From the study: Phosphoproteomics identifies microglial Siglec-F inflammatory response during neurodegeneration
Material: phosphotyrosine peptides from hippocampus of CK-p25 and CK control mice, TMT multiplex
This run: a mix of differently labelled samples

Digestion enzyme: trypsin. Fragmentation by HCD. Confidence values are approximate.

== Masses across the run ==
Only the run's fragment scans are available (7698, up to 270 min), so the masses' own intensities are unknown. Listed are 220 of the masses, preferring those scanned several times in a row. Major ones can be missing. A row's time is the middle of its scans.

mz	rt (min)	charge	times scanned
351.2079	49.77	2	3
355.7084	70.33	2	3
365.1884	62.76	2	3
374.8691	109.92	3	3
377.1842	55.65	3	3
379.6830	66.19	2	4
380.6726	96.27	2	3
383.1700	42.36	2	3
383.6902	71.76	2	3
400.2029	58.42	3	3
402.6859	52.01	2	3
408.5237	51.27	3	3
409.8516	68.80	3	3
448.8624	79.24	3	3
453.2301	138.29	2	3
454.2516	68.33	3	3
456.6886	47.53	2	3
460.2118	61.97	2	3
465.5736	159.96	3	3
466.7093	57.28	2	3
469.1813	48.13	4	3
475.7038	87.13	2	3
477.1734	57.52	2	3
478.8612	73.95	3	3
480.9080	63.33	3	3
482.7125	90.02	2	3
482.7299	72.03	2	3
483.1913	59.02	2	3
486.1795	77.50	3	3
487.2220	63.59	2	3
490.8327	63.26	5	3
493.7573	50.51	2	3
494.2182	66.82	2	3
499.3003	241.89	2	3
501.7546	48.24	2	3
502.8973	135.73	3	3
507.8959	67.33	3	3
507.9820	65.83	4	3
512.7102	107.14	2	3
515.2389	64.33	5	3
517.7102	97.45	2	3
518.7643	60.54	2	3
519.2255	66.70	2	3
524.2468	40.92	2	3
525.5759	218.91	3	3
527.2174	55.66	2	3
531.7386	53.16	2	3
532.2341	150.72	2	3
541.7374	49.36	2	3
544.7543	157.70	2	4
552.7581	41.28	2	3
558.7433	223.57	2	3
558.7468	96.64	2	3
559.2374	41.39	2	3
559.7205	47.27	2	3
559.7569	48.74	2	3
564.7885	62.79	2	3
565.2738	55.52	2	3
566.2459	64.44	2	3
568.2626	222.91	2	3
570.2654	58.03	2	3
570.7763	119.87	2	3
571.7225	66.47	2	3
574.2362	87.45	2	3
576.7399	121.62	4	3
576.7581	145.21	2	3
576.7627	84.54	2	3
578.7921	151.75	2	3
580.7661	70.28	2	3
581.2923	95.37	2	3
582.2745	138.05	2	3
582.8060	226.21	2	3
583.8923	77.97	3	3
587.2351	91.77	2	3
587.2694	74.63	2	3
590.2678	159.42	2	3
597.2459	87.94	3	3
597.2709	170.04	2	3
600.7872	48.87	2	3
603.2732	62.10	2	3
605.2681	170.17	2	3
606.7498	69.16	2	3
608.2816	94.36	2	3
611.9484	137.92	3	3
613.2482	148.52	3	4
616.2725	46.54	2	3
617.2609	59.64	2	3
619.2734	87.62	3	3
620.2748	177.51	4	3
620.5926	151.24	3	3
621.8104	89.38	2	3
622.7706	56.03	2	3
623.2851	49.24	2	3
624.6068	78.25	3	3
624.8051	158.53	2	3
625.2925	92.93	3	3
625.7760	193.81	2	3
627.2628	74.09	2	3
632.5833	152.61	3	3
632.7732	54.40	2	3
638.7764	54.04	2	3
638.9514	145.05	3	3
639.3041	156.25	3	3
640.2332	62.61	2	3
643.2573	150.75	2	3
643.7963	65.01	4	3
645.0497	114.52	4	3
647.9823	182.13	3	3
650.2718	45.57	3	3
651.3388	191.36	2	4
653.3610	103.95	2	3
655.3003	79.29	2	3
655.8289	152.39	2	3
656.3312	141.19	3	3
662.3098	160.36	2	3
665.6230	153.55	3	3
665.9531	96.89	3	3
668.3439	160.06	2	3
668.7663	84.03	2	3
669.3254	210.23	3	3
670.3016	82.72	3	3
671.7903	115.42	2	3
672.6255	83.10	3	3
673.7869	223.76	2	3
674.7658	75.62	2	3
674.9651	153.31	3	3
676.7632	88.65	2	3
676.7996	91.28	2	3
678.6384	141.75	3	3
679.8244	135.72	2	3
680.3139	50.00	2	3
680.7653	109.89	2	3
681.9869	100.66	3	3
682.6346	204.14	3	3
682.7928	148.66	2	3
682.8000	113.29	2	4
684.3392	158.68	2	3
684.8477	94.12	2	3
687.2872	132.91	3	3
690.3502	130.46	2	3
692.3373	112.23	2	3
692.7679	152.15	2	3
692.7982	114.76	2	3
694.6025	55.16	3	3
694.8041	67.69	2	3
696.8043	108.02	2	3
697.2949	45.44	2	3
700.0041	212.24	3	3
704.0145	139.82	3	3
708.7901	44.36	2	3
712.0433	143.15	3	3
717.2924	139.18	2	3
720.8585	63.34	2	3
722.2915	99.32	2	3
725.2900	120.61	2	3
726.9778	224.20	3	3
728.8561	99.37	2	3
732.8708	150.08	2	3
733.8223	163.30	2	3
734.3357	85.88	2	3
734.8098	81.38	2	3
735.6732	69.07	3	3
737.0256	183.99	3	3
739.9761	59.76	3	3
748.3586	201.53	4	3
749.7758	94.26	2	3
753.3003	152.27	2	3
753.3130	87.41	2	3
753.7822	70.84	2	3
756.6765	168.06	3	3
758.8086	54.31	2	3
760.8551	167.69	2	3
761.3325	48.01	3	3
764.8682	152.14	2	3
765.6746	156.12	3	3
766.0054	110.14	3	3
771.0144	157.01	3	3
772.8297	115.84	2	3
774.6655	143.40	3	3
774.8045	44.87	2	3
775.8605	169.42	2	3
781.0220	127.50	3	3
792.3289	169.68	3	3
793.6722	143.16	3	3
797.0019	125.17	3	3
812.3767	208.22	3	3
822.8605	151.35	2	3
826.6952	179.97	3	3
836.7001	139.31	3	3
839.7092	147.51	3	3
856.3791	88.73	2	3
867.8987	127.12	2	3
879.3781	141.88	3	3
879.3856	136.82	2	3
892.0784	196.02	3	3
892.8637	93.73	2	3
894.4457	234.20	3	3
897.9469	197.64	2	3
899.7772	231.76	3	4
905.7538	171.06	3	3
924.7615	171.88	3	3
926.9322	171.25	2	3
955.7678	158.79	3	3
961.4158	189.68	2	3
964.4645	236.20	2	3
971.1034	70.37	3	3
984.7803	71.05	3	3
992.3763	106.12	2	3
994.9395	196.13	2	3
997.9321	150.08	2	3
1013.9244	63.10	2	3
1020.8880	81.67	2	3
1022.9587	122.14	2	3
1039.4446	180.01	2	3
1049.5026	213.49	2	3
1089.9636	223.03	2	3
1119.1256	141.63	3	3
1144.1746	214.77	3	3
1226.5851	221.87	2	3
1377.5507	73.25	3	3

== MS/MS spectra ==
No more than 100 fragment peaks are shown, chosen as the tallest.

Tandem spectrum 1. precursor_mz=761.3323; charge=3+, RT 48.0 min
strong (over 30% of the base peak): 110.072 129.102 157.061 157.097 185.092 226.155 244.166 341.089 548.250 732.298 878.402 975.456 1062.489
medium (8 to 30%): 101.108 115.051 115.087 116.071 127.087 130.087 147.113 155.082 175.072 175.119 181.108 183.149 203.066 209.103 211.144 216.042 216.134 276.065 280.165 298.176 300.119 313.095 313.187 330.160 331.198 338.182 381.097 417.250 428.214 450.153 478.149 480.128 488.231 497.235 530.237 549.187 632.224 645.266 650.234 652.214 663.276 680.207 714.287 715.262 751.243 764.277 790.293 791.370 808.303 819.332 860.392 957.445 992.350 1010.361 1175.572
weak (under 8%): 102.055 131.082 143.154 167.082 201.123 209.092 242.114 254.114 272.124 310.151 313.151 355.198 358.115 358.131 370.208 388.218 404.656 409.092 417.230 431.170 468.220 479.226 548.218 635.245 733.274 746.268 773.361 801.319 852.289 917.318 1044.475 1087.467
Peptide candidates: {"SDPY[Phospho]HATTGPLSPSKDC[Carbamidomethyl]GSPK": "confident"}
Source protein: Gap junction alpha-1 protein (Gja1, P23242)
Annotated peaks:
* 101.108 = immonium K
* 110.072 = immonium H
* 127.087 = int GP-CO
* 129.102 = y1-H2O
* 130.087 = y1-NH3
* 147.113 = y1
* 155.082 = int GP
* 157.097 = y3-H2O 2+
* 167.082 = int SP-H2O
* 175.072 = a2
* 181.108 = int HA-CO
* 183.149 = int PL-CO
* 185.092 = int SP
* 201.123 = int LS
* 203.066 = b2
* 209.103 = int HA
* 211.144 = int PL
* 216.042 = immonium Y(ph)
* 216.134 = int SK
* 226.155 = y2-H2O
* 242.114 = int GSP
* 244.166 = y2
* 272.124 = a3
* 276.065 = int DC[Carbamidomethyl]
* 280.165 = int PLS-H2O
* 298.176 = int PLS
* 300.119 = b3
* 310.151 = int HAT
* 313.095 = int PY[Phospho]-CO
* 313.187 = y3-H2O
* 331.198 = y3
* 341.089 = int PY[Phospho]
* 355.198 = int GPLS
* 370.208 = y4-H2O
* 381.097 = int Y[Phospho]H
* 388.218 = y4
* 428.214 = int PSKD
* 478.149 = int PY[Phospho]H
* 479.226 = y9-H2O 2+
* 488.231 = y9 2+
* 530.237 = y5-H2O
* 548.250 = y5
* 549.187 = int PY[Phospho]HA
* 645.266 = y6-H2O
* 650.234 = int PY[Phospho]HAT
* 652.214 = a5
* 663.276 = y6
* 680.207 = b5
* 751.243 = b6
* 773.361 = y7-H2O
* 791.370 = y7
* 852.289 = b7
* 860.392 = y8-H2O
* 878.402 = y8
* 957.445 = y9-H2O
* 975.456 = y9
* 992.350 = b9-H2O
* 1010.361 = b9
* 1044.475 = y10-H2O
* 1062.489 = y10
* 1175.572 = y11

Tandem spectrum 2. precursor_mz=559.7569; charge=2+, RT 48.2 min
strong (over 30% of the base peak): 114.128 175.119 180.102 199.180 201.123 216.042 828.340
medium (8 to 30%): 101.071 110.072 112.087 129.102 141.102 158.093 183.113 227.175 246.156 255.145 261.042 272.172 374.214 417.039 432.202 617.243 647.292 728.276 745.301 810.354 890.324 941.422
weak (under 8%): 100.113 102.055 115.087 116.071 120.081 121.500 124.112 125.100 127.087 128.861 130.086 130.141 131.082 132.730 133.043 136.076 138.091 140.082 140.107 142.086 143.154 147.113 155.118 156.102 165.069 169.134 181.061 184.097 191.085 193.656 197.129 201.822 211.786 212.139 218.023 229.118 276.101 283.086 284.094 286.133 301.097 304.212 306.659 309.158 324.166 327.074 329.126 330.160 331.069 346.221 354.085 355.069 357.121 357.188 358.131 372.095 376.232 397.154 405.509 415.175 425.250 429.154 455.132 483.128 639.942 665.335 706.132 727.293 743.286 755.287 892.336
Peptide candidates: {"ILM[Oxidation]QY[Phospho]QAR": "confident"}
Source protein: Ras/Rap GTPase-activating protein SynGAP (Syngap1, F6SEU4)
Annotated peaks:
* 101.071 = immonium Q
* 112.087 = immonium R-NH3
* 136.076 = immonium Y
* 158.093 = y1-NH3
* 175.119 = y1
* 199.180 = a2
* 216.042 = immonium Y(ph)
* 227.175 = b2
* 246.156 = y2
* 357.188 = y3-NH3
* 374.214 = b3
* 617.243 = y4
* 727.293 = b5-H2O
* 728.276 = b5-NH3
* 745.301 = b5
* 828.340 = y6-CH4SO
* 892.336 = y6
* 941.422 = y7-CH4SO

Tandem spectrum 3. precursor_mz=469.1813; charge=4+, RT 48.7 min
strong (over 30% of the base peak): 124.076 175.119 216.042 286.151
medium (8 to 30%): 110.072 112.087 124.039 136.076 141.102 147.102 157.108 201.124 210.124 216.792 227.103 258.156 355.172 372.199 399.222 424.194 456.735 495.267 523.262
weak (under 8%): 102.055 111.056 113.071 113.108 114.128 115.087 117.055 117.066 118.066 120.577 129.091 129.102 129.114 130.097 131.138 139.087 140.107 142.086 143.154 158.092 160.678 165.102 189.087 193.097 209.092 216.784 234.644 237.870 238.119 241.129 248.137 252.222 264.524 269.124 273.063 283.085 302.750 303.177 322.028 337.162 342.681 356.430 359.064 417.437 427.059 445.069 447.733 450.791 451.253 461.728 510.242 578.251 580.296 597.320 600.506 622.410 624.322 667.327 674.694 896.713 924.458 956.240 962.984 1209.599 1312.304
Peptide candidates: {"RES[Phospho]S[Phospho]VY[Phospho]DISEHRR": "confident"}
Source protein: Glutamate receptor ionotropic, NMDA 2B (Grin2b, Q01097)
Annotated peaks:
* 102.055 = immonium E
* 110.072 = immonium H
* 112.087 = immonium R-NH3
* 129.114 = a1
* 136.076 = immonium Y
* 157.108 = y1-H2O
* 158.092 = y1-NH3
* 175.119 = y1
* 216.042 = immonium Y(ph)
* 234.644 = y3 2+
* 258.156 = a2
* 269.124 = b2-NH3
* 286.151 = b2
* 342.681 = y5 2+
* 355.172 = b3-H3PO4
* 399.222 = y6 2+
* 447.733 = y7-H2O 2+
* 451.253 = y3-NH3
* 456.735 = y7 2+
* 510.242 = int SEHR
* 578.251 = y8 2+
* 580.296 = y4-NH3
* 597.320 = y4
* 667.327 = y5-NH3

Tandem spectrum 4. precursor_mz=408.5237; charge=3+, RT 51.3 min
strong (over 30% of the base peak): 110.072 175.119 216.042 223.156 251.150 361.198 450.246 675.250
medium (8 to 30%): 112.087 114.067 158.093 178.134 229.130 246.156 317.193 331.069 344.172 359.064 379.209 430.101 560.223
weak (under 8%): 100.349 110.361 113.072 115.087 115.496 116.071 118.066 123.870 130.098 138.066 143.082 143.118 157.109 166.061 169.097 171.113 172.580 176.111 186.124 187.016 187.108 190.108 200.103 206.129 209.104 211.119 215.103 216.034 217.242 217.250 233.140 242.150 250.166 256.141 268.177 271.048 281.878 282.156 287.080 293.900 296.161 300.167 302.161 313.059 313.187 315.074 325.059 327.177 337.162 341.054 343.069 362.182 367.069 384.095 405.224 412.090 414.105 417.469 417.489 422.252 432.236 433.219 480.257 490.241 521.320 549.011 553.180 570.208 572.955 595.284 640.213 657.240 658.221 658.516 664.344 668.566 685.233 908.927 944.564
Peptide candidates: {"HLQAVDY[Phospho]AAR": "confident"}
Source protein: Synaptic vesicle glycoprotein 2A (Sv2a, Q9JIS5)
Annotated peaks:
* 110.072 = immonium H
* 112.087 = immonium R-NH3
* 115.087 = int AA-CO
* 143.082 = int AA
* 143.118 = int AV-CO
* 157.109 = y1-H2O
* 158.093 = y1-NH3
* 171.113 = int AV
* 175.119 = y1
* 187.108 = int VD-CO
* 190.108 = b3 2+
* 200.103 = int QA
* 215.103 = int VD
* 216.042 = immonium Y(ph)
* 223.156 = a2
* 229.130 = y2-NH3
* 233.140 = b2-H2O
* 242.150 = int LQ
* 246.156 = y2
* 251.150 = b2
* 287.080 = int Y[Phospho]A-CO
* 300.167 = y3-NH3
* 313.187 = int LQA
* 315.074 = int Y[Phospho]A
* 317.193 = y3
* 331.069 = int DY[Phospho]-CO
* 359.064 = int DY[Phospho]
* 361.198 = b3-H2O
* 362.182 = b3-NH3
* 379.209 = b3
* 422.252 = a4
* 430.101 = int DY[Phospho]A
* 432.236 = b4-H2O
* 433.219 = b4-NH3
* 450.246 = b4
* 560.223 = y4
* 657.240 = y5-H2O
* 658.221 = y5-NH3
* 664.344 = b6
* 675.250 = y5

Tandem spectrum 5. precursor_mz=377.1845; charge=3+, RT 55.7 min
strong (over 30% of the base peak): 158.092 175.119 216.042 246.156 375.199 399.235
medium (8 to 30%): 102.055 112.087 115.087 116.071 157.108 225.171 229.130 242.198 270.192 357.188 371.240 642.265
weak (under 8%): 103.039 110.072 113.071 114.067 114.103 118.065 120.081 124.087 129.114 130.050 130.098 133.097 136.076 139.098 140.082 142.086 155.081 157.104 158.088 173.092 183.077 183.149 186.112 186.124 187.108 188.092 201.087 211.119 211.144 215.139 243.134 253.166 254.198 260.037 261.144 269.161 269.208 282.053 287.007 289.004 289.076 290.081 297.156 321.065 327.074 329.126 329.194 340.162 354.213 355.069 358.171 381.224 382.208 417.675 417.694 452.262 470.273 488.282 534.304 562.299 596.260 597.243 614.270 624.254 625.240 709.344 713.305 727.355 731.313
Peptide candidates: {"RIEY[Phospho]IEAR": "confident"}
Source protein: Protein BRICK1 (Brk1, Q91VR8)
Annotated peaks:
* 102.055 = immonium E
* 112.087 = immonium R-NH3
* 129.114 = a1
* 136.076 = immonium Y
* 157.108 = y1-H2O
* 158.092 = y1-NH3
* 173.092 = int EA-CO
* 175.119 = y1
* 183.077 = int EA-H2O
* 201.087 = int EA
* 215.139 = int IE-CO
* 216.042 = immonium Y(ph)
* 229.130 = y2-NH3
* 242.198 = a2
* 243.134 = int IE
* 246.156 = y2
* 253.166 = b2-NH3
* 270.192 = b2
* 357.188 = y3-H2O
* 358.171 = y3-NH3
* 371.240 = a3
* 375.199 = y3
* 381.224 = b3-H2O
* 382.208 = b3-NH3
* 399.235 = b3
* 470.273 = y4-H2O
* 488.282 = y4
* 614.270 = a4
* 624.254 = b4-H2O
* 625.240 = b4-NH3
* 642.265 = b4
* 713.305 = y5-H2O
* 731.313 = y5

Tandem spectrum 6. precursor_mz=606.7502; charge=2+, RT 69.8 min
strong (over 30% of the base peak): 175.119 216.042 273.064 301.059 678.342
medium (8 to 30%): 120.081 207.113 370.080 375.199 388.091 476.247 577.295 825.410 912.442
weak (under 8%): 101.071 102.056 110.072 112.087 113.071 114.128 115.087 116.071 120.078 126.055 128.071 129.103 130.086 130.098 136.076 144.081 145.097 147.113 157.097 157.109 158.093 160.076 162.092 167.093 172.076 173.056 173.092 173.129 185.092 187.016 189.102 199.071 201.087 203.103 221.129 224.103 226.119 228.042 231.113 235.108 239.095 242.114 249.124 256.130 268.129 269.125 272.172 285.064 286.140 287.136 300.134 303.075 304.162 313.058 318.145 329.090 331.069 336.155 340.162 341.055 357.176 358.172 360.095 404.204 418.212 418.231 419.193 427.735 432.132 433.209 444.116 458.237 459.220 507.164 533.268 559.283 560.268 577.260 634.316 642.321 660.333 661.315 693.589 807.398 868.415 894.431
Peptide candidates: {"GY[Phospho]SFTTTAER": "confident"}
Source protein: Actin, cytoplasmic 2 (Actg1, P63260) (or a close relative)
Annotated peaks:
* 102.056 = immonium E
* 112.087 = immonium R-NH3
* 120.081 = immonium F
* 136.076 = immonium Y
* 145.097 = int TA-CO
* 157.109 = y1-H2O
* 158.093 = y1-NH3
* 173.092 = int TA
* 175.119 = y1
* 185.092 = int TT-H2O
* 201.087 = int AE
* 203.103 = int TT
* 207.113 = int SF-CO
* 216.042 = immonium Y(ph)
* 221.129 = int FT-CO
* 231.113 = int FT-H2O
* 235.108 = int SF
* 249.124 = int FT
* 273.064 = a2
* 287.136 = y2-NH3
* 301.059 = b2
* 303.075 = int Y[Phospho]S-CO
* 304.162 = y2
* 313.058 = int Y[Phospho]S-H2O
* 318.145 = int SFT-H2O
* 331.069 = int Y[Phospho]S
* 336.155 = int SFT
* 358.172 = y3-NH3
* 360.095 = a3
* 370.080 = b3-H2O
* 375.199 = y3
* 388.091 = b3
* 404.204 = y7-H2O 2+
* 458.237 = y4-H2O
* 459.220 = y4-NH3
* 476.247 = y4
* 559.283 = y5-H2O
* 560.268 = y5-NH3
* 577.295 = y5
* 660.333 = y6-H2O
* 661.315 = y6-NH3
* 678.342 = y6
* 807.398 = y7-H2O
* 825.410 = y7
* 894.431 = y8-H2O
* 912.442 = y8

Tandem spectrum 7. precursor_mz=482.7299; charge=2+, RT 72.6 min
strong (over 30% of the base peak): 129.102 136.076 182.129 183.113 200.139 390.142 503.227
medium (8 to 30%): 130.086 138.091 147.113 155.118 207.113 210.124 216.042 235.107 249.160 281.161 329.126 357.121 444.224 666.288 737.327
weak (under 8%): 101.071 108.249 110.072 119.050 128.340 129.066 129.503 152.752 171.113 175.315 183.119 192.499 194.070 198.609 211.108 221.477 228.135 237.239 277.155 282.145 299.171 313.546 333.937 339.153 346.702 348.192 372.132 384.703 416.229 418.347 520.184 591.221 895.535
Peptide candidates: {"QVAYIY[Phospho]K": "confident"}
Source protein: Adenylyl cyclase-associated protein 1 (Cap1, P40124)
Annotated peaks:
* 101.071 = a1
* 129.102 = y1-H2O
* 130.086 = y1-NH3
* 136.076 = immonium Y
* 147.113 = y1
* 171.113 = int VA
* 200.139 = a2
* 207.113 = int AY-CO
* 210.124 = b2-H2O
* 211.108 = b2-NH3
* 216.042 = immonium Y(ph)
* 228.135 = b2
* 235.107 = int AY
* 249.160 = int YI-CO
* 277.155 = int YI
* 281.161 = b3-H2O
* 282.145 = b3-NH3
* 299.171 = b3
* 329.126 = int IY[Phospho]-CO
* 348.192 = int AYI
* 357.121 = int IY[Phospho]
* 372.132 = y2-H2O
* 390.142 = y2
* 444.224 = b4-H2O
* 503.227 = y3
* 520.184 = int YIY[Phospho]
* 591.221 = int AYIY[Phospho]
* 666.288 = y4
* 737.327 = y5

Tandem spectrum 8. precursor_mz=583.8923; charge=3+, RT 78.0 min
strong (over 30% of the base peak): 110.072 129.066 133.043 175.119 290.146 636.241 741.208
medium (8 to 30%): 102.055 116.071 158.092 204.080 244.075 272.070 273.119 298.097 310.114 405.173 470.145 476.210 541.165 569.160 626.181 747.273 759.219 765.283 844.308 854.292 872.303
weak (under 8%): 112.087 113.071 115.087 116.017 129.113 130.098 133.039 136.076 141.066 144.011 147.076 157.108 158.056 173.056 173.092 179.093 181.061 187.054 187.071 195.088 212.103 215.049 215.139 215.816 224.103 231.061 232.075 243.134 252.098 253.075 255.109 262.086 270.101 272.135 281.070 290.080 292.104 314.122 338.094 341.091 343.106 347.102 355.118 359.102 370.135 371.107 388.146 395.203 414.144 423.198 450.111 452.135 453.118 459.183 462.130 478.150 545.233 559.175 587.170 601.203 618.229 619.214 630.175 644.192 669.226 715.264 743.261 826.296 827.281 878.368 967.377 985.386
Peptide candidates: {"EC[Carbamidomethyl]C[Carbamidomethyl]HGDLLEC[Carbamidomethyl]ADDR": "confident"}
Source protein: Albumin (ALB, P02769, Bos taurus), a common contaminant
Annotated peaks:
* 102.055 = a1
* 110.072 = immonium H
* 112.087 = immonium R-NH3
* 129.113 = immonium R
* 133.043 = immonium C(cam)
* 157.108 = y1-H2O
* 158.092 = y1-NH3
* 173.056 = int GD
* 175.119 = y1
* 187.071 = int AD
* 195.088 = int HG
* 204.080 = int C[Carbamidomethyl]A-CO
* 215.139 = int LE-CO
* 231.061 = int DD
* 232.075 = int C[Carbamidomethyl]A
* 243.134 = int LE
* 262.086 = a2
* 270.101 = int C[Carbamidomethyl]H-CO
* 272.070 = b2-H2O
* 272.135 = y2-H2O
* 273.119 = y2-NH3
* 290.080 = b2
* 290.146 = y2
* 298.097 = int C[Carbamidomethyl]H
* 310.114 = y5-NH3 2+
* 347.102 = int C[Carbamidomethyl]AD
* 355.118 = int C[Carbamidomethyl]HG
* 371.107 = b6-H2O 2+
* 388.146 = y3-NH3
* 405.173 = y3
* 423.198 = int HGDL
* 450.111 = b3
* 459.183 = y4-NH3
* 462.130 = int C[Carbamidomethyl]ADD
* 470.145 = int C[Carbamidomethyl]HGD
* 476.210 = y4
* 545.233 = y9-NH3 2+
* 559.175 = a4
* 569.160 = b4-H2O
* 587.170 = b4
* 618.229 = y5-H2O
* 619.214 = y5-NH3
* 626.181 = b5-H2O
* 636.241 = y5
* 644.192 = b5
* 741.208 = b6-H2O
* 747.273 = y6-H2O
* 759.219 = b6
* 765.283 = y6
* 844.308 = a7
* 854.292 = b7-H2O
* 872.303 = b7
* 878.368 = y7
* 967.377 = b8-H2O
* 985.386 = b8

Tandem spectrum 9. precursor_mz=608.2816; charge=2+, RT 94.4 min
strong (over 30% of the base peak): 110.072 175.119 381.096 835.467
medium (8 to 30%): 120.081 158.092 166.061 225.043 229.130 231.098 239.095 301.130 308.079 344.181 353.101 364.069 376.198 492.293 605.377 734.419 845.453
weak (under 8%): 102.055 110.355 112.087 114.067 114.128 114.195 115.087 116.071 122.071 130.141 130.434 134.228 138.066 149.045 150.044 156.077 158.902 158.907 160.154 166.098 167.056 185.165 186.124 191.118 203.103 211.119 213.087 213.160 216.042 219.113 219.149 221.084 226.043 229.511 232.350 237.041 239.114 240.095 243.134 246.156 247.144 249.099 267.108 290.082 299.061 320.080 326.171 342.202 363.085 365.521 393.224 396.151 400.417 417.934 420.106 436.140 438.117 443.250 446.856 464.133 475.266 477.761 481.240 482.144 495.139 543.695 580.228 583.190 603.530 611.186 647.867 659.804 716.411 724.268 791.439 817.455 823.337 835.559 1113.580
Peptide candidates: {"Y[Phospho]HTEIVFAR": "confident"}
Source protein: Sodium/potassium-transporting ATPase subunit alpha-1 (Atp1a1, Q8VDN2)
Annotated peaks:
* 102.055 = immonium E
* 110.072 = immonium H
* 112.087 = immonium R-NH3
* 120.081 = immonium F
* 158.092 = y1-NH3
* 175.119 = y1
* 185.165 = int IV-CO
* 191.118 = int FA-CO
* 203.103 = int TE-CO
* 211.119 = int HT-CO
* 213.087 = int TE-H2O
* 213.160 = int IV
* 216.042 = a1
* 219.113 = int FA
* 219.149 = int VF-CO
* 229.130 = y2-NH3
* 231.098 = int TE
* 239.114 = int HT
* 243.134 = int EI
* 246.156 = y2
* 247.144 = int VF
* 326.171 = int TEI-H2O
* 342.202 = int EIV
* 344.181 = int TEI
* 353.101 = a2
* 363.085 = b2-H2O
* 376.198 = y3-NH3
* 381.096 = b2
* 393.224 = y3
* 443.250 = int TEIV
* 464.133 = b3-H2O
* 475.266 = y4-NH3
* 477.761 = y8-H2O 2+
* 481.240 = int HTEI
* 482.144 = b3
* 492.293 = y4
* 583.190 = a4
* 605.377 = y5
* 611.186 = b4
* 716.411 = y6-H2O
* 724.268 = b5
* 734.419 = y6
* 817.455 = y7-H2O
* 823.337 = b6
* 835.467 = y7

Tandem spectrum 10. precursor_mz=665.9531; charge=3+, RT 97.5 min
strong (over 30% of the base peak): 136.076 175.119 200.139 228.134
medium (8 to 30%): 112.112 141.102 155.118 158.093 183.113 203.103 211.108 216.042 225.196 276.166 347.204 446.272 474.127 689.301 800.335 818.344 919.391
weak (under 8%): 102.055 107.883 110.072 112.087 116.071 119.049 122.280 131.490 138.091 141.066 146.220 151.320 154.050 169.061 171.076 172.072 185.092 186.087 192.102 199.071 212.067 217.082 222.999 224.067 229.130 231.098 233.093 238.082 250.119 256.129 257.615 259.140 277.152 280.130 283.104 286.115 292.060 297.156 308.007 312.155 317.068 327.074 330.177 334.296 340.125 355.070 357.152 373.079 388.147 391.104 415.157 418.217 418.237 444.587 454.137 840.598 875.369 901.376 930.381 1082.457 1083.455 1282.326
Peptide candidates: {"NLSEGNNANYTEY[Phospho]VATR": "confident"}
Source protein: Cyclin-dependent kinase-like 5 (Cdkl5, Q3UTQ8)
Annotated peaks:
* 102.055 = immonium E
* 112.087 = immonium R-NH3
* 136.076 = immonium Y
* 158.093 = y1-NH3
* 172.072 = int GN
* 175.119 = y1
* 186.087 = int NA
* 199.071 = int SE-H2O
* 200.139 = a2
* 203.103 = int TE-CO
* 211.108 = b2-NH3
* 216.042 = immonium Y(ph)
* 217.082 = int SE
* 228.134 = b2
* 231.098 = int TE
* 259.140 = y2-NH3
* 276.166 = y2
* 286.115 = int GNN
* 297.156 = b3-H2O
* 330.177 = y3-NH3
* 347.204 = y3
* 355.070 = int EY[Phospho]-H2O
* 357.152 = int GNNA
* 373.079 = int EY[Phospho]
* 388.147 = int SEGN
* 415.157 = int EGNN
* 446.272 = y4
* 474.127 = int TEY[Phospho]
* 689.301 = y5
* 800.335 = y6-H2O
* 818.344 = y6
* 901.376 = y7-H2O
* 919.391 = y7
* 1082.457 = y8
* 1083.455 = y8 M+1

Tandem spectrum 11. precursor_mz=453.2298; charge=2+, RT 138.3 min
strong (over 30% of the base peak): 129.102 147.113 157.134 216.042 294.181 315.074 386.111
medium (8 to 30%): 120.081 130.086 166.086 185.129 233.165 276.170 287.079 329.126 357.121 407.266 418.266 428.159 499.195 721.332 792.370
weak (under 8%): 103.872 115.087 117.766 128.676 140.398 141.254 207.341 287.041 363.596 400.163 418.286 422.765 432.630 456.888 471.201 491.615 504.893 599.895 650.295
Peptide candidates: {"IAAY[Phospho]LFK": "confident"}
Source protein: Clathrin heavy chain 1 (Cltc, Q68FD5)
Annotated peaks:
* 120.081 = immonium F
* 129.102 = y1-H2O
* 130.086 = y1-NH3
* 147.113 = y1
* 157.134 = a2
* 185.129 = b2
* 216.042 = immonium Y(ph)
* 276.170 = y2-H2O
* 294.181 = y2
* 386.111 = int AAY[Phospho]
* 407.266 = y3
* 428.159 = int AY[Phospho]L
* 471.201 = a4
* 499.195 = b4
* 650.295 = y4
* 721.332 = y5
* 792.370 = y6

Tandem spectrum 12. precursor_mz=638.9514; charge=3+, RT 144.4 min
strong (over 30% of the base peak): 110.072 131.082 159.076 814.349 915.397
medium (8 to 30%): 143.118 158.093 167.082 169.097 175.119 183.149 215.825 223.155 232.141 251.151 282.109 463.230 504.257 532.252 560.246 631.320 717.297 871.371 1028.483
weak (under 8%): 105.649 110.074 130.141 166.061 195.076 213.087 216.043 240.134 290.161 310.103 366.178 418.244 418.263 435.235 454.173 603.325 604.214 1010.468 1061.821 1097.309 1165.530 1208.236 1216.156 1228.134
Peptide candidates: {"SAVS[Phospho]PDLHITPIY[Phospho]EGR": "confident"}
Source protein: Plakophilin-4 (Pkp4, Q68FH0)
Annotated peaks:
* 110.072 = immonium H
* 131.082 = a2
* 158.093 = y1-NH3
* 159.076 = b2
* 175.119 = y1
* 213.087 = int PD
* 216.043 = immonium Y(ph)
* 223.155 = int LH-CO
* 232.141 = y2
* 240.134 = b3-H2O
* 251.151 = int LH
* 366.178 = int DLH
* 454.173 = int PIY[Phospho]
* 463.230 = int PDLH
* 604.214 = y4
* 717.297 = y5
* 814.349 = y6
* 915.397 = y7
* 1010.468 = y8-H2O
* 1028.483 = y8
* 1165.530 = y9

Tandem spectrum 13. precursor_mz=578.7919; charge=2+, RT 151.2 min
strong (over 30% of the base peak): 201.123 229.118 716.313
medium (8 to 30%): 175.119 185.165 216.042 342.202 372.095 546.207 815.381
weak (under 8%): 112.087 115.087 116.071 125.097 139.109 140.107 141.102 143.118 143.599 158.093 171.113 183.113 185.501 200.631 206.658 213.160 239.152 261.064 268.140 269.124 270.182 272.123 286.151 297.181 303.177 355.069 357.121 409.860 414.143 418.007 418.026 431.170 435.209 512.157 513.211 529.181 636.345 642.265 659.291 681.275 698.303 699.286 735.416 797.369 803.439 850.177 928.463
Peptide candidates: {"DLLVGIY[Phospho]QR": "confident"}
Source protein: IQ motif and SEC7 domain-containing protein 2 (Iqsec2, Q5DU25)
Annotated peaks:
* 112.087 = immonium R-NH3
* 143.118 = int GI-CO
* 158.093 = y1-NH3
* 171.113 = int GI
* 175.119 = y1
* 185.165 = int LV-CO
* 201.123 = a2
* 213.160 = int LV
* 216.042 = immonium Y(ph)
* 229.118 = b2
* 270.182 = int LVG
* 286.151 = y2-NH3
* 303.177 = y2
* 342.202 = b3
* 357.121 = int IY[Phospho]
* 372.095 = int Y[Phospho]Q
* 414.143 = int GIY[Phospho]
* 513.211 = int VGIY[Phospho]
* 529.181 = y3-NH3
* 546.207 = y3
* 642.265 = y4-NH3
* 659.291 = y4
* 699.286 = y5-NH3
* 716.313 = y5
* 815.381 = y6
* 928.463 = y7

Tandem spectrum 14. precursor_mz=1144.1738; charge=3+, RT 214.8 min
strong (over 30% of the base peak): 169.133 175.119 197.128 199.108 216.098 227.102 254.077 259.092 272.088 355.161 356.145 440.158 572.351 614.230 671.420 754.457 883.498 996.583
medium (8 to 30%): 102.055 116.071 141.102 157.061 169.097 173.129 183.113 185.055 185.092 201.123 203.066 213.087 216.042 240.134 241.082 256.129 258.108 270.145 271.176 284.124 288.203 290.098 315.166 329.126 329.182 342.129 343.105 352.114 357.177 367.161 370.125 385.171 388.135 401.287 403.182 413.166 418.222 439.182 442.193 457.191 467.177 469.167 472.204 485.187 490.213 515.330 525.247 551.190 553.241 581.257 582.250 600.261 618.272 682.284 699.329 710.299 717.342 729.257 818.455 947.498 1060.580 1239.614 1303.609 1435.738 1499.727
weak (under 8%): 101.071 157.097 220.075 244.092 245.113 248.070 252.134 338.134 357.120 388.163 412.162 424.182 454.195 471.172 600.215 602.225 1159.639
Peptide candidates: {"DSSLSQVC[Carbamidomethyl]SPAADPEEEEPVY[Phospho]IEM[Oxidation]VGNILR": "confident"}
Source protein: Neuronal tyrosine-phosphorylated phosphoinositide-3-kinase adapter 2 (Nyap2, Q8BM65)
Annotated peaks:
* 101.071 = immonium Q
* 102.055 = immonium E
* 175.119 = y1
* 185.055 = b2-H2O
* 203.066 = b2
* 216.042 = immonium Y(ph)
* 240.134 = int PAA
* 256.129 = int SPA
* 258.108 = int AAD
* 271.176 = y2-NH3
* 272.088 = b3-H2O
* 284.124 = int ADP
* 288.203 = y2
* 290.098 = b3
* 315.166 = int SQV
* 329.182 = int LSQ
* 338.134 = int PEE-H2O
* 342.129 = int DPE
* 355.161 = int PAAD
* 356.145 = int PEE
* 370.125 = int EEE-H2O
* 385.171 = b4-H2O
* 388.135 = int EEE
* 388.163 = int QVC[Carbamidomethyl]
* 401.287 = y3
* 403.182 = b4
* 413.166 = int ADPE
* 440.158 = int PVY[Phospho]
* 471.172 = int DPEE
* 472.204 = b5-H2O
* 485.187 = int PEEE
* 490.213 = b5
* 515.330 = y4
* 553.241 = int PVY[Phospho]I
* 572.351 = y5
* 581.257 = int PAADPE
* 600.261 = b6-H2O
* 614.230 = int PEEEE
* 618.272 = b6
* 671.420 = y6
* 682.284 = int PVY[Phospho]IE
* 699.329 = b7-H2O
* 717.342 = b7
* 754.457 = y7-CH4SO
* 818.455 = y7
* 883.498 = y8-CH4SO
* 947.498 = y8
* 996.583 = y9-CH4SO
* 1060.580 = y9
* 1239.614 = y10-CH4SO
* 1303.609 = y10
* 1435.738 = y12-CH4SO
* 1499.727 = y12

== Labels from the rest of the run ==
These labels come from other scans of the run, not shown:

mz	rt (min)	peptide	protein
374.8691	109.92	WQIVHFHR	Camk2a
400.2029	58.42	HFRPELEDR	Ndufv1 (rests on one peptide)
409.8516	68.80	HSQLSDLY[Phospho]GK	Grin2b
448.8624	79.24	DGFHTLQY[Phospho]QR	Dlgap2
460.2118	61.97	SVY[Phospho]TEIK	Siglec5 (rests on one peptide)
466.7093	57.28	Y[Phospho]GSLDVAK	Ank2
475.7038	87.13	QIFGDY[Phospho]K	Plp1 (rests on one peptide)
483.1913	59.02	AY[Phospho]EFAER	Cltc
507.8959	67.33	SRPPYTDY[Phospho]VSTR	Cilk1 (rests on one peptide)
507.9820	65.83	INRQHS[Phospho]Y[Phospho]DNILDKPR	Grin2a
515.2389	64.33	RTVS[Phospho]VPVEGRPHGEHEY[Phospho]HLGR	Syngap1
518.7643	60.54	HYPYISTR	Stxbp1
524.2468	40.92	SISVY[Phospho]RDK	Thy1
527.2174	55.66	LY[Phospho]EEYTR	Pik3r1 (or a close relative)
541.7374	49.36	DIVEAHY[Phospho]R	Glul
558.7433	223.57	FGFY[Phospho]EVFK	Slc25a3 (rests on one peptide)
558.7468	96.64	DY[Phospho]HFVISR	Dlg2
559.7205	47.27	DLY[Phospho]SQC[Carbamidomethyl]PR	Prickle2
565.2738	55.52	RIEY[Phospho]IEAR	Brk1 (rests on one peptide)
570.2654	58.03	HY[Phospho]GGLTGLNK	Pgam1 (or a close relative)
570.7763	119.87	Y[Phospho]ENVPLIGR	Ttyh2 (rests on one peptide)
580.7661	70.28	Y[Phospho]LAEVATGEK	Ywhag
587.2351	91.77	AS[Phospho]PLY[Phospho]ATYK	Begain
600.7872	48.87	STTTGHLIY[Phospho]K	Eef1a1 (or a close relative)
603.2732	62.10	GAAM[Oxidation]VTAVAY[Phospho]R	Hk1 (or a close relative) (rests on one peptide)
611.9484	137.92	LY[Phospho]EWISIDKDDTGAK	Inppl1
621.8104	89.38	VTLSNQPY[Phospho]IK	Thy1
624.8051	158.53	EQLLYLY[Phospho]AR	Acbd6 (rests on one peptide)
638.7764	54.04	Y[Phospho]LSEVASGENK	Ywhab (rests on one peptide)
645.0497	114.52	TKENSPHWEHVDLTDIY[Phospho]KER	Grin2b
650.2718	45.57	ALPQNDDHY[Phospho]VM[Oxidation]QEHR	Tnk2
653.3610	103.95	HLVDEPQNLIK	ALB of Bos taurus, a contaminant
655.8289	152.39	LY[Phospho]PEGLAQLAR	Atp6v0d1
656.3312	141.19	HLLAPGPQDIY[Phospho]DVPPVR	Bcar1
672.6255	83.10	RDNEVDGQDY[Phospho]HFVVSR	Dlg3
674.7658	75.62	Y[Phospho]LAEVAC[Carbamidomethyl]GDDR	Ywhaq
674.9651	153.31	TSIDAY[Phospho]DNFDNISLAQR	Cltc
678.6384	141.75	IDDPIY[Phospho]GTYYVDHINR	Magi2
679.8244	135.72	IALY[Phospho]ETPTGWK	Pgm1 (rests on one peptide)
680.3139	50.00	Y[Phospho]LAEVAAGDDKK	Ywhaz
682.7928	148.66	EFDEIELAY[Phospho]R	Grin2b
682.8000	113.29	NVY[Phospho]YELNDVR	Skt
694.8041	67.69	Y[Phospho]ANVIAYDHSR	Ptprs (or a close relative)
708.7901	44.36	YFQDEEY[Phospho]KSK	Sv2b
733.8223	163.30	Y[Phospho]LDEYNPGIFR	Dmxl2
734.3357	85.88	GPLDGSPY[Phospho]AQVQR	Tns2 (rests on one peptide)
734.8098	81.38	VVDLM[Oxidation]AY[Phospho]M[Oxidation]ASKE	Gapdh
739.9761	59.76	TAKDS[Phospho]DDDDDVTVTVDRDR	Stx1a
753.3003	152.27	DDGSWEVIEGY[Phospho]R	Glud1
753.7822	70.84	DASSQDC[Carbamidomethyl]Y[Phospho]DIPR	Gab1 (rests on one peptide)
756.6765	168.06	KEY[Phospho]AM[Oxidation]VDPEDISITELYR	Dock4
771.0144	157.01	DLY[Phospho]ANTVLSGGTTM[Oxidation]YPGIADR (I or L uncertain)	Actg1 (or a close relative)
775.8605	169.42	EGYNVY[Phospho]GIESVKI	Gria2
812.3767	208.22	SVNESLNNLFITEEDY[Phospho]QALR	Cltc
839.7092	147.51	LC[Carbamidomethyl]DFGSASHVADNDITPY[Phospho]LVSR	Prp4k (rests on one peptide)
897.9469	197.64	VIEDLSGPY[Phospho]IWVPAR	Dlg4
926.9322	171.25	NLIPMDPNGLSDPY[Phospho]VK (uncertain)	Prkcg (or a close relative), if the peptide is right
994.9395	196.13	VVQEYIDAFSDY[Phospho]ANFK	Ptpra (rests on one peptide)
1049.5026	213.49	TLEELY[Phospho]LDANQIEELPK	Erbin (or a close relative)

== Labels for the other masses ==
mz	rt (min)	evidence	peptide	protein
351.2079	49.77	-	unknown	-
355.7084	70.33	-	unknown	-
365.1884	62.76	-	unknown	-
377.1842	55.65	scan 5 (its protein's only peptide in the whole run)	RIEY[Phospho]IEAR	Brk1 (rests on one peptide)
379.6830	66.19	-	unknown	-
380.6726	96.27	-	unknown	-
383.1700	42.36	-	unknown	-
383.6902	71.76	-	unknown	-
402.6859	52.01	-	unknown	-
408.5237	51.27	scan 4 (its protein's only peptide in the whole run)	HLQAVDY[Phospho]AAR	Sv2a (rests on one peptide)
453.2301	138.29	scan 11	IAAY[Phospho]LFK	Cltc
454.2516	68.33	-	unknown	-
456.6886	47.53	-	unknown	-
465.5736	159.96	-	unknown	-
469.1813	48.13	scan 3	RES[Phospho]S[Phospho]VY[Phospho]DISEHRR	Grin2b
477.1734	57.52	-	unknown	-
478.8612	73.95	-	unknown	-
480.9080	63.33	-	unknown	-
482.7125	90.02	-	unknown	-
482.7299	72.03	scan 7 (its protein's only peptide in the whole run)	QVAYIY[Phospho]K	Cap1 (rests on one peptide)
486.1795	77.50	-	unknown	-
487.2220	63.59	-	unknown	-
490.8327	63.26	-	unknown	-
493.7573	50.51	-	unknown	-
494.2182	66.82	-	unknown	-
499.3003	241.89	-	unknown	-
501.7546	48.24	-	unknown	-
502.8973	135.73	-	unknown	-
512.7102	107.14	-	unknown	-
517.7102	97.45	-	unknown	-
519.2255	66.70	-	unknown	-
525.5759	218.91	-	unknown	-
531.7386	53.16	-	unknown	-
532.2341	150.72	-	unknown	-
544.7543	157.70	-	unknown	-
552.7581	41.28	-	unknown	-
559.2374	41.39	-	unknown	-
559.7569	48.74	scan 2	ILM[Oxidation]QY[Phospho]QAR	Syngap1
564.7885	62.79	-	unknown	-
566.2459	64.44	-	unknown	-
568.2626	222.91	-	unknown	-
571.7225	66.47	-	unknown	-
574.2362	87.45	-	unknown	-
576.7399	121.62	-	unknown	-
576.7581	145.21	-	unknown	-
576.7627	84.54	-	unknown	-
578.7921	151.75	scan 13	DLLVGIY[Phospho]QR	Iqsec2
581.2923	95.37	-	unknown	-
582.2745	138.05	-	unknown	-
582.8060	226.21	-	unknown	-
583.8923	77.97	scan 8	EC[Carbamidomethyl]C[Carbamidomethyl]HGDLLEC[Carbamidomethyl]ADDR	ALB of Bos taurus, a contaminant
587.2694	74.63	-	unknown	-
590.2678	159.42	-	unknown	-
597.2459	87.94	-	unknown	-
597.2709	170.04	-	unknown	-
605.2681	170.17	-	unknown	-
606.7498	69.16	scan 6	GY[Phospho]SFTTTAER	Actg1 (or a close relative)
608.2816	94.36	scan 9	Y[Phospho]HTEIVFAR	Atp1a1
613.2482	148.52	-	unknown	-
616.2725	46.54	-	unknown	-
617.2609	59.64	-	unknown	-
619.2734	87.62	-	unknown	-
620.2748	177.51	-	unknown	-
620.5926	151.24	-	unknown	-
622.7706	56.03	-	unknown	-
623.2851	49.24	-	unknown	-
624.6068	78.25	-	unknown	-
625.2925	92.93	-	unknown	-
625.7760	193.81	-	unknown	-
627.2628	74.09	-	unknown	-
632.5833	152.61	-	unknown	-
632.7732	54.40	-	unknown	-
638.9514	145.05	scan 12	SAVS[Phospho]PDLHITPIY[Phospho]EGR	Pkp4
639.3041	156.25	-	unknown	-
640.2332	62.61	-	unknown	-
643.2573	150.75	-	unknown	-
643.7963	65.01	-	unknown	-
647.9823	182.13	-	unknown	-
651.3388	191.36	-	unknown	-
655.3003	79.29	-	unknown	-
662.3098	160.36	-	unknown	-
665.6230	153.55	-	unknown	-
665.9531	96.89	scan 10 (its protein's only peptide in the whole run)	NLSEGNNANYTEY[Phospho]VATR	Cdkl5 (rests on one peptide)
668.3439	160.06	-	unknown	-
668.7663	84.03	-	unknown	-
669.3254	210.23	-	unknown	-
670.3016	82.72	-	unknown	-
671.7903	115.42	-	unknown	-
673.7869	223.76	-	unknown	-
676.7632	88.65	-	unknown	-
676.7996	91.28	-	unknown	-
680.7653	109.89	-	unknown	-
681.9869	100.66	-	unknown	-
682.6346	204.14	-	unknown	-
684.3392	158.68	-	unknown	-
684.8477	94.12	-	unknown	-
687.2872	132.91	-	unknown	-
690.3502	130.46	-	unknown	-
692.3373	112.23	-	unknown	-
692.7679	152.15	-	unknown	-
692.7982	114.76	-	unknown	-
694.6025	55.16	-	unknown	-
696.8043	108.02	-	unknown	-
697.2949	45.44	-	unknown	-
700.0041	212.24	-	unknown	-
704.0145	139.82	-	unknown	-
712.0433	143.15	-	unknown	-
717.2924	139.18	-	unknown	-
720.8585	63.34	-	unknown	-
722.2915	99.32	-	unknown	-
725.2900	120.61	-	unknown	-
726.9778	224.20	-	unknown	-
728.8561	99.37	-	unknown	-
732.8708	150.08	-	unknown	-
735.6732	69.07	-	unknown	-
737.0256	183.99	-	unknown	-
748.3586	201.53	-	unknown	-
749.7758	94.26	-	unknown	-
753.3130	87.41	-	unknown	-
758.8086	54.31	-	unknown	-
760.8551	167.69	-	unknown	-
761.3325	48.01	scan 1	SDPY[Phospho]HATTGPLSPSKDC[Carbamidomethyl]GSPK	Gja1
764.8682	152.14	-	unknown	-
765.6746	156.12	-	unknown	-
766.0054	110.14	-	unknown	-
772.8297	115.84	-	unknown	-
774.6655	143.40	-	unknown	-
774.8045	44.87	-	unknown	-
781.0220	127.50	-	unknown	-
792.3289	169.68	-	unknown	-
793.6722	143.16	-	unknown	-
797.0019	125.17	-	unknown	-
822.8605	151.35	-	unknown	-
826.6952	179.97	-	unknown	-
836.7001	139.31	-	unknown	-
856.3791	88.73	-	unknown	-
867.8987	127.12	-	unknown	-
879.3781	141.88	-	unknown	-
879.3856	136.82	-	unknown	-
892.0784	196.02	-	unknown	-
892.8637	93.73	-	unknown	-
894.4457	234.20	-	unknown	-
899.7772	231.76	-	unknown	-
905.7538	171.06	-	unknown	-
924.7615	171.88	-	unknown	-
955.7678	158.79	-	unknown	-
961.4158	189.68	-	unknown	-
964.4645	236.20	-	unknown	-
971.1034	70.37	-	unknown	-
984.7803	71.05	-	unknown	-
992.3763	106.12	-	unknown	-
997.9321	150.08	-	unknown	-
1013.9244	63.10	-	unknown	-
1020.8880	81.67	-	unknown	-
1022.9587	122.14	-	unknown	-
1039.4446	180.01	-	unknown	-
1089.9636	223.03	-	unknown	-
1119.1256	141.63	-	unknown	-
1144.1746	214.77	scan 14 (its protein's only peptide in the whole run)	DSSLSQVC[Carbamidomethyl]SPAADPEEEEPVY[Phospho]IEM[Oxidation]VGNILR	Nyap2 (rests on one peptide)
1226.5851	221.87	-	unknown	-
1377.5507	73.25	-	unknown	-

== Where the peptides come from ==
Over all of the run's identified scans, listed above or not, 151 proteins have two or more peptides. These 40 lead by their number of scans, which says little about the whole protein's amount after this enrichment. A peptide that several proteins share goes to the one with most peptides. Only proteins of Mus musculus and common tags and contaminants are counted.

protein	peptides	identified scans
Glutamate receptor ionotropic, NMDA 2B (Grin2b, Q01097)	27	166
Ras/Rap GTPase-activating protein SynGAP (Syngap1, F6SEU4)	17	91
Glycogen synthase kinase-3 alpha (Gsk3a, Q2NL51) (or a close relative)	2	49
Protein phosphatase 1 regulatory subunit 29 (Elfn2, Q68FM6)	7	47
Brain-enriched guanylate kinase-associated protein (Begain, Q68EF6)	14	44
Glutamate receptor ionotropic, NMDA 2A (Grin2a, P35436)	11	28
Dual specificity tyrosine-phosphorylation-regulated kinase 1A (Dyrk1a, Q61214)	3	28
Disks large homolog 2 (Dlg2, Q91XM9)	10	26
Dihydropyrimidinase-related protein 2 (Dpysl2, O08553)	5	26
Disks large homolog 4 (Dlg4, Q62108)	8	25
Tyrosine-protein phosphatase non-receptor type substrate 1 (Sirpa, P97797)	3	25
Tyrosine-protein kinase Fyn (Fyn, P39688) (or a close relative)	5	24
Alpha-enolase (Eno1, P17182)	4	24
Disks large-associated protein 2 (Dlgap2, Q8BJ42)	9	23
Pyruvate dehydrogenase E1 component subunit alpha, somatic form, mitochondrial (Pdha1, P35486)	4	22
Albumin (ALB, P02769, Bos taurus), a common contaminant	11	21
IQ motif and SEC7 domain-containing protein 2 (Iqsec2, Q5DU25)	10	21
Clathrin heavy chain 1 (Cltc, Q68FD5)	9	21
Myelin basic protein (Mbp, P04370)	5	20
Mitogen-activated protein kinase 9 (Mapk9, Q9WTU6)	2	18
Actin, cytoplasmic 2 (Actg1, P63260) (or a close relative)	10	17
Apical junction component 1 homolog (Ajm1, A2AJA9)	6	17
Ankyrin repeat and sterile alpha motif domain containing 1B (Anks1b, S4R2H2)	5	17
Thy-1 membrane glycoprotein (Thy1, P01831)	3	17
Phosphoglycerate mutase 1 (Pgam1, Q9DBJ1)	3	16
Focal adhesion kinase 1 (Ptk2, P34152)	3	15
Calcium/calmodulin-dependent protein kinase type II subunit alpha (Camk2a, P11798)	6	14
Microtubule-associated protein 2 (Map2, P20357)	3	14
V-type proton ATPase subunit S1 (Atp6ap1, Q9R1Q9)	2	14
Tyrosine-protein kinase Mer (Mertk, Q60805) (or a close relative)	2	14
2',3'-cyclic-nucleotide 3'-phosphodiesterase (Cnp, P16330)	8	13
Phosphatidylinositol 3-kinase regulatory subunit alpha (Pik3r1, P26450)	6	13
Microtubule-associated protein tau (Mapt, P10637)	4	13
Glutamine synthetase (Glul, P15105)	4	13
Gap junction alpha-1 protein (Gja1, P23242)	3	13
Synaptic vesicle glycoprotein 2B (Sv2b, Q8BG39)	3	13
Breast cancer anti-estrogen resistance protein 1 (Bcar1, Q61140)	3	12
Synaptotagmin-1 (Syt1, P46096)	3	12
Tubulin beta-2A chain (Tubb2a, Q7TMM9) (or a close relative)	3	11
Elongation factor 1-alpha 1 (Eef1a1, P10126) (or a close relative)	2	11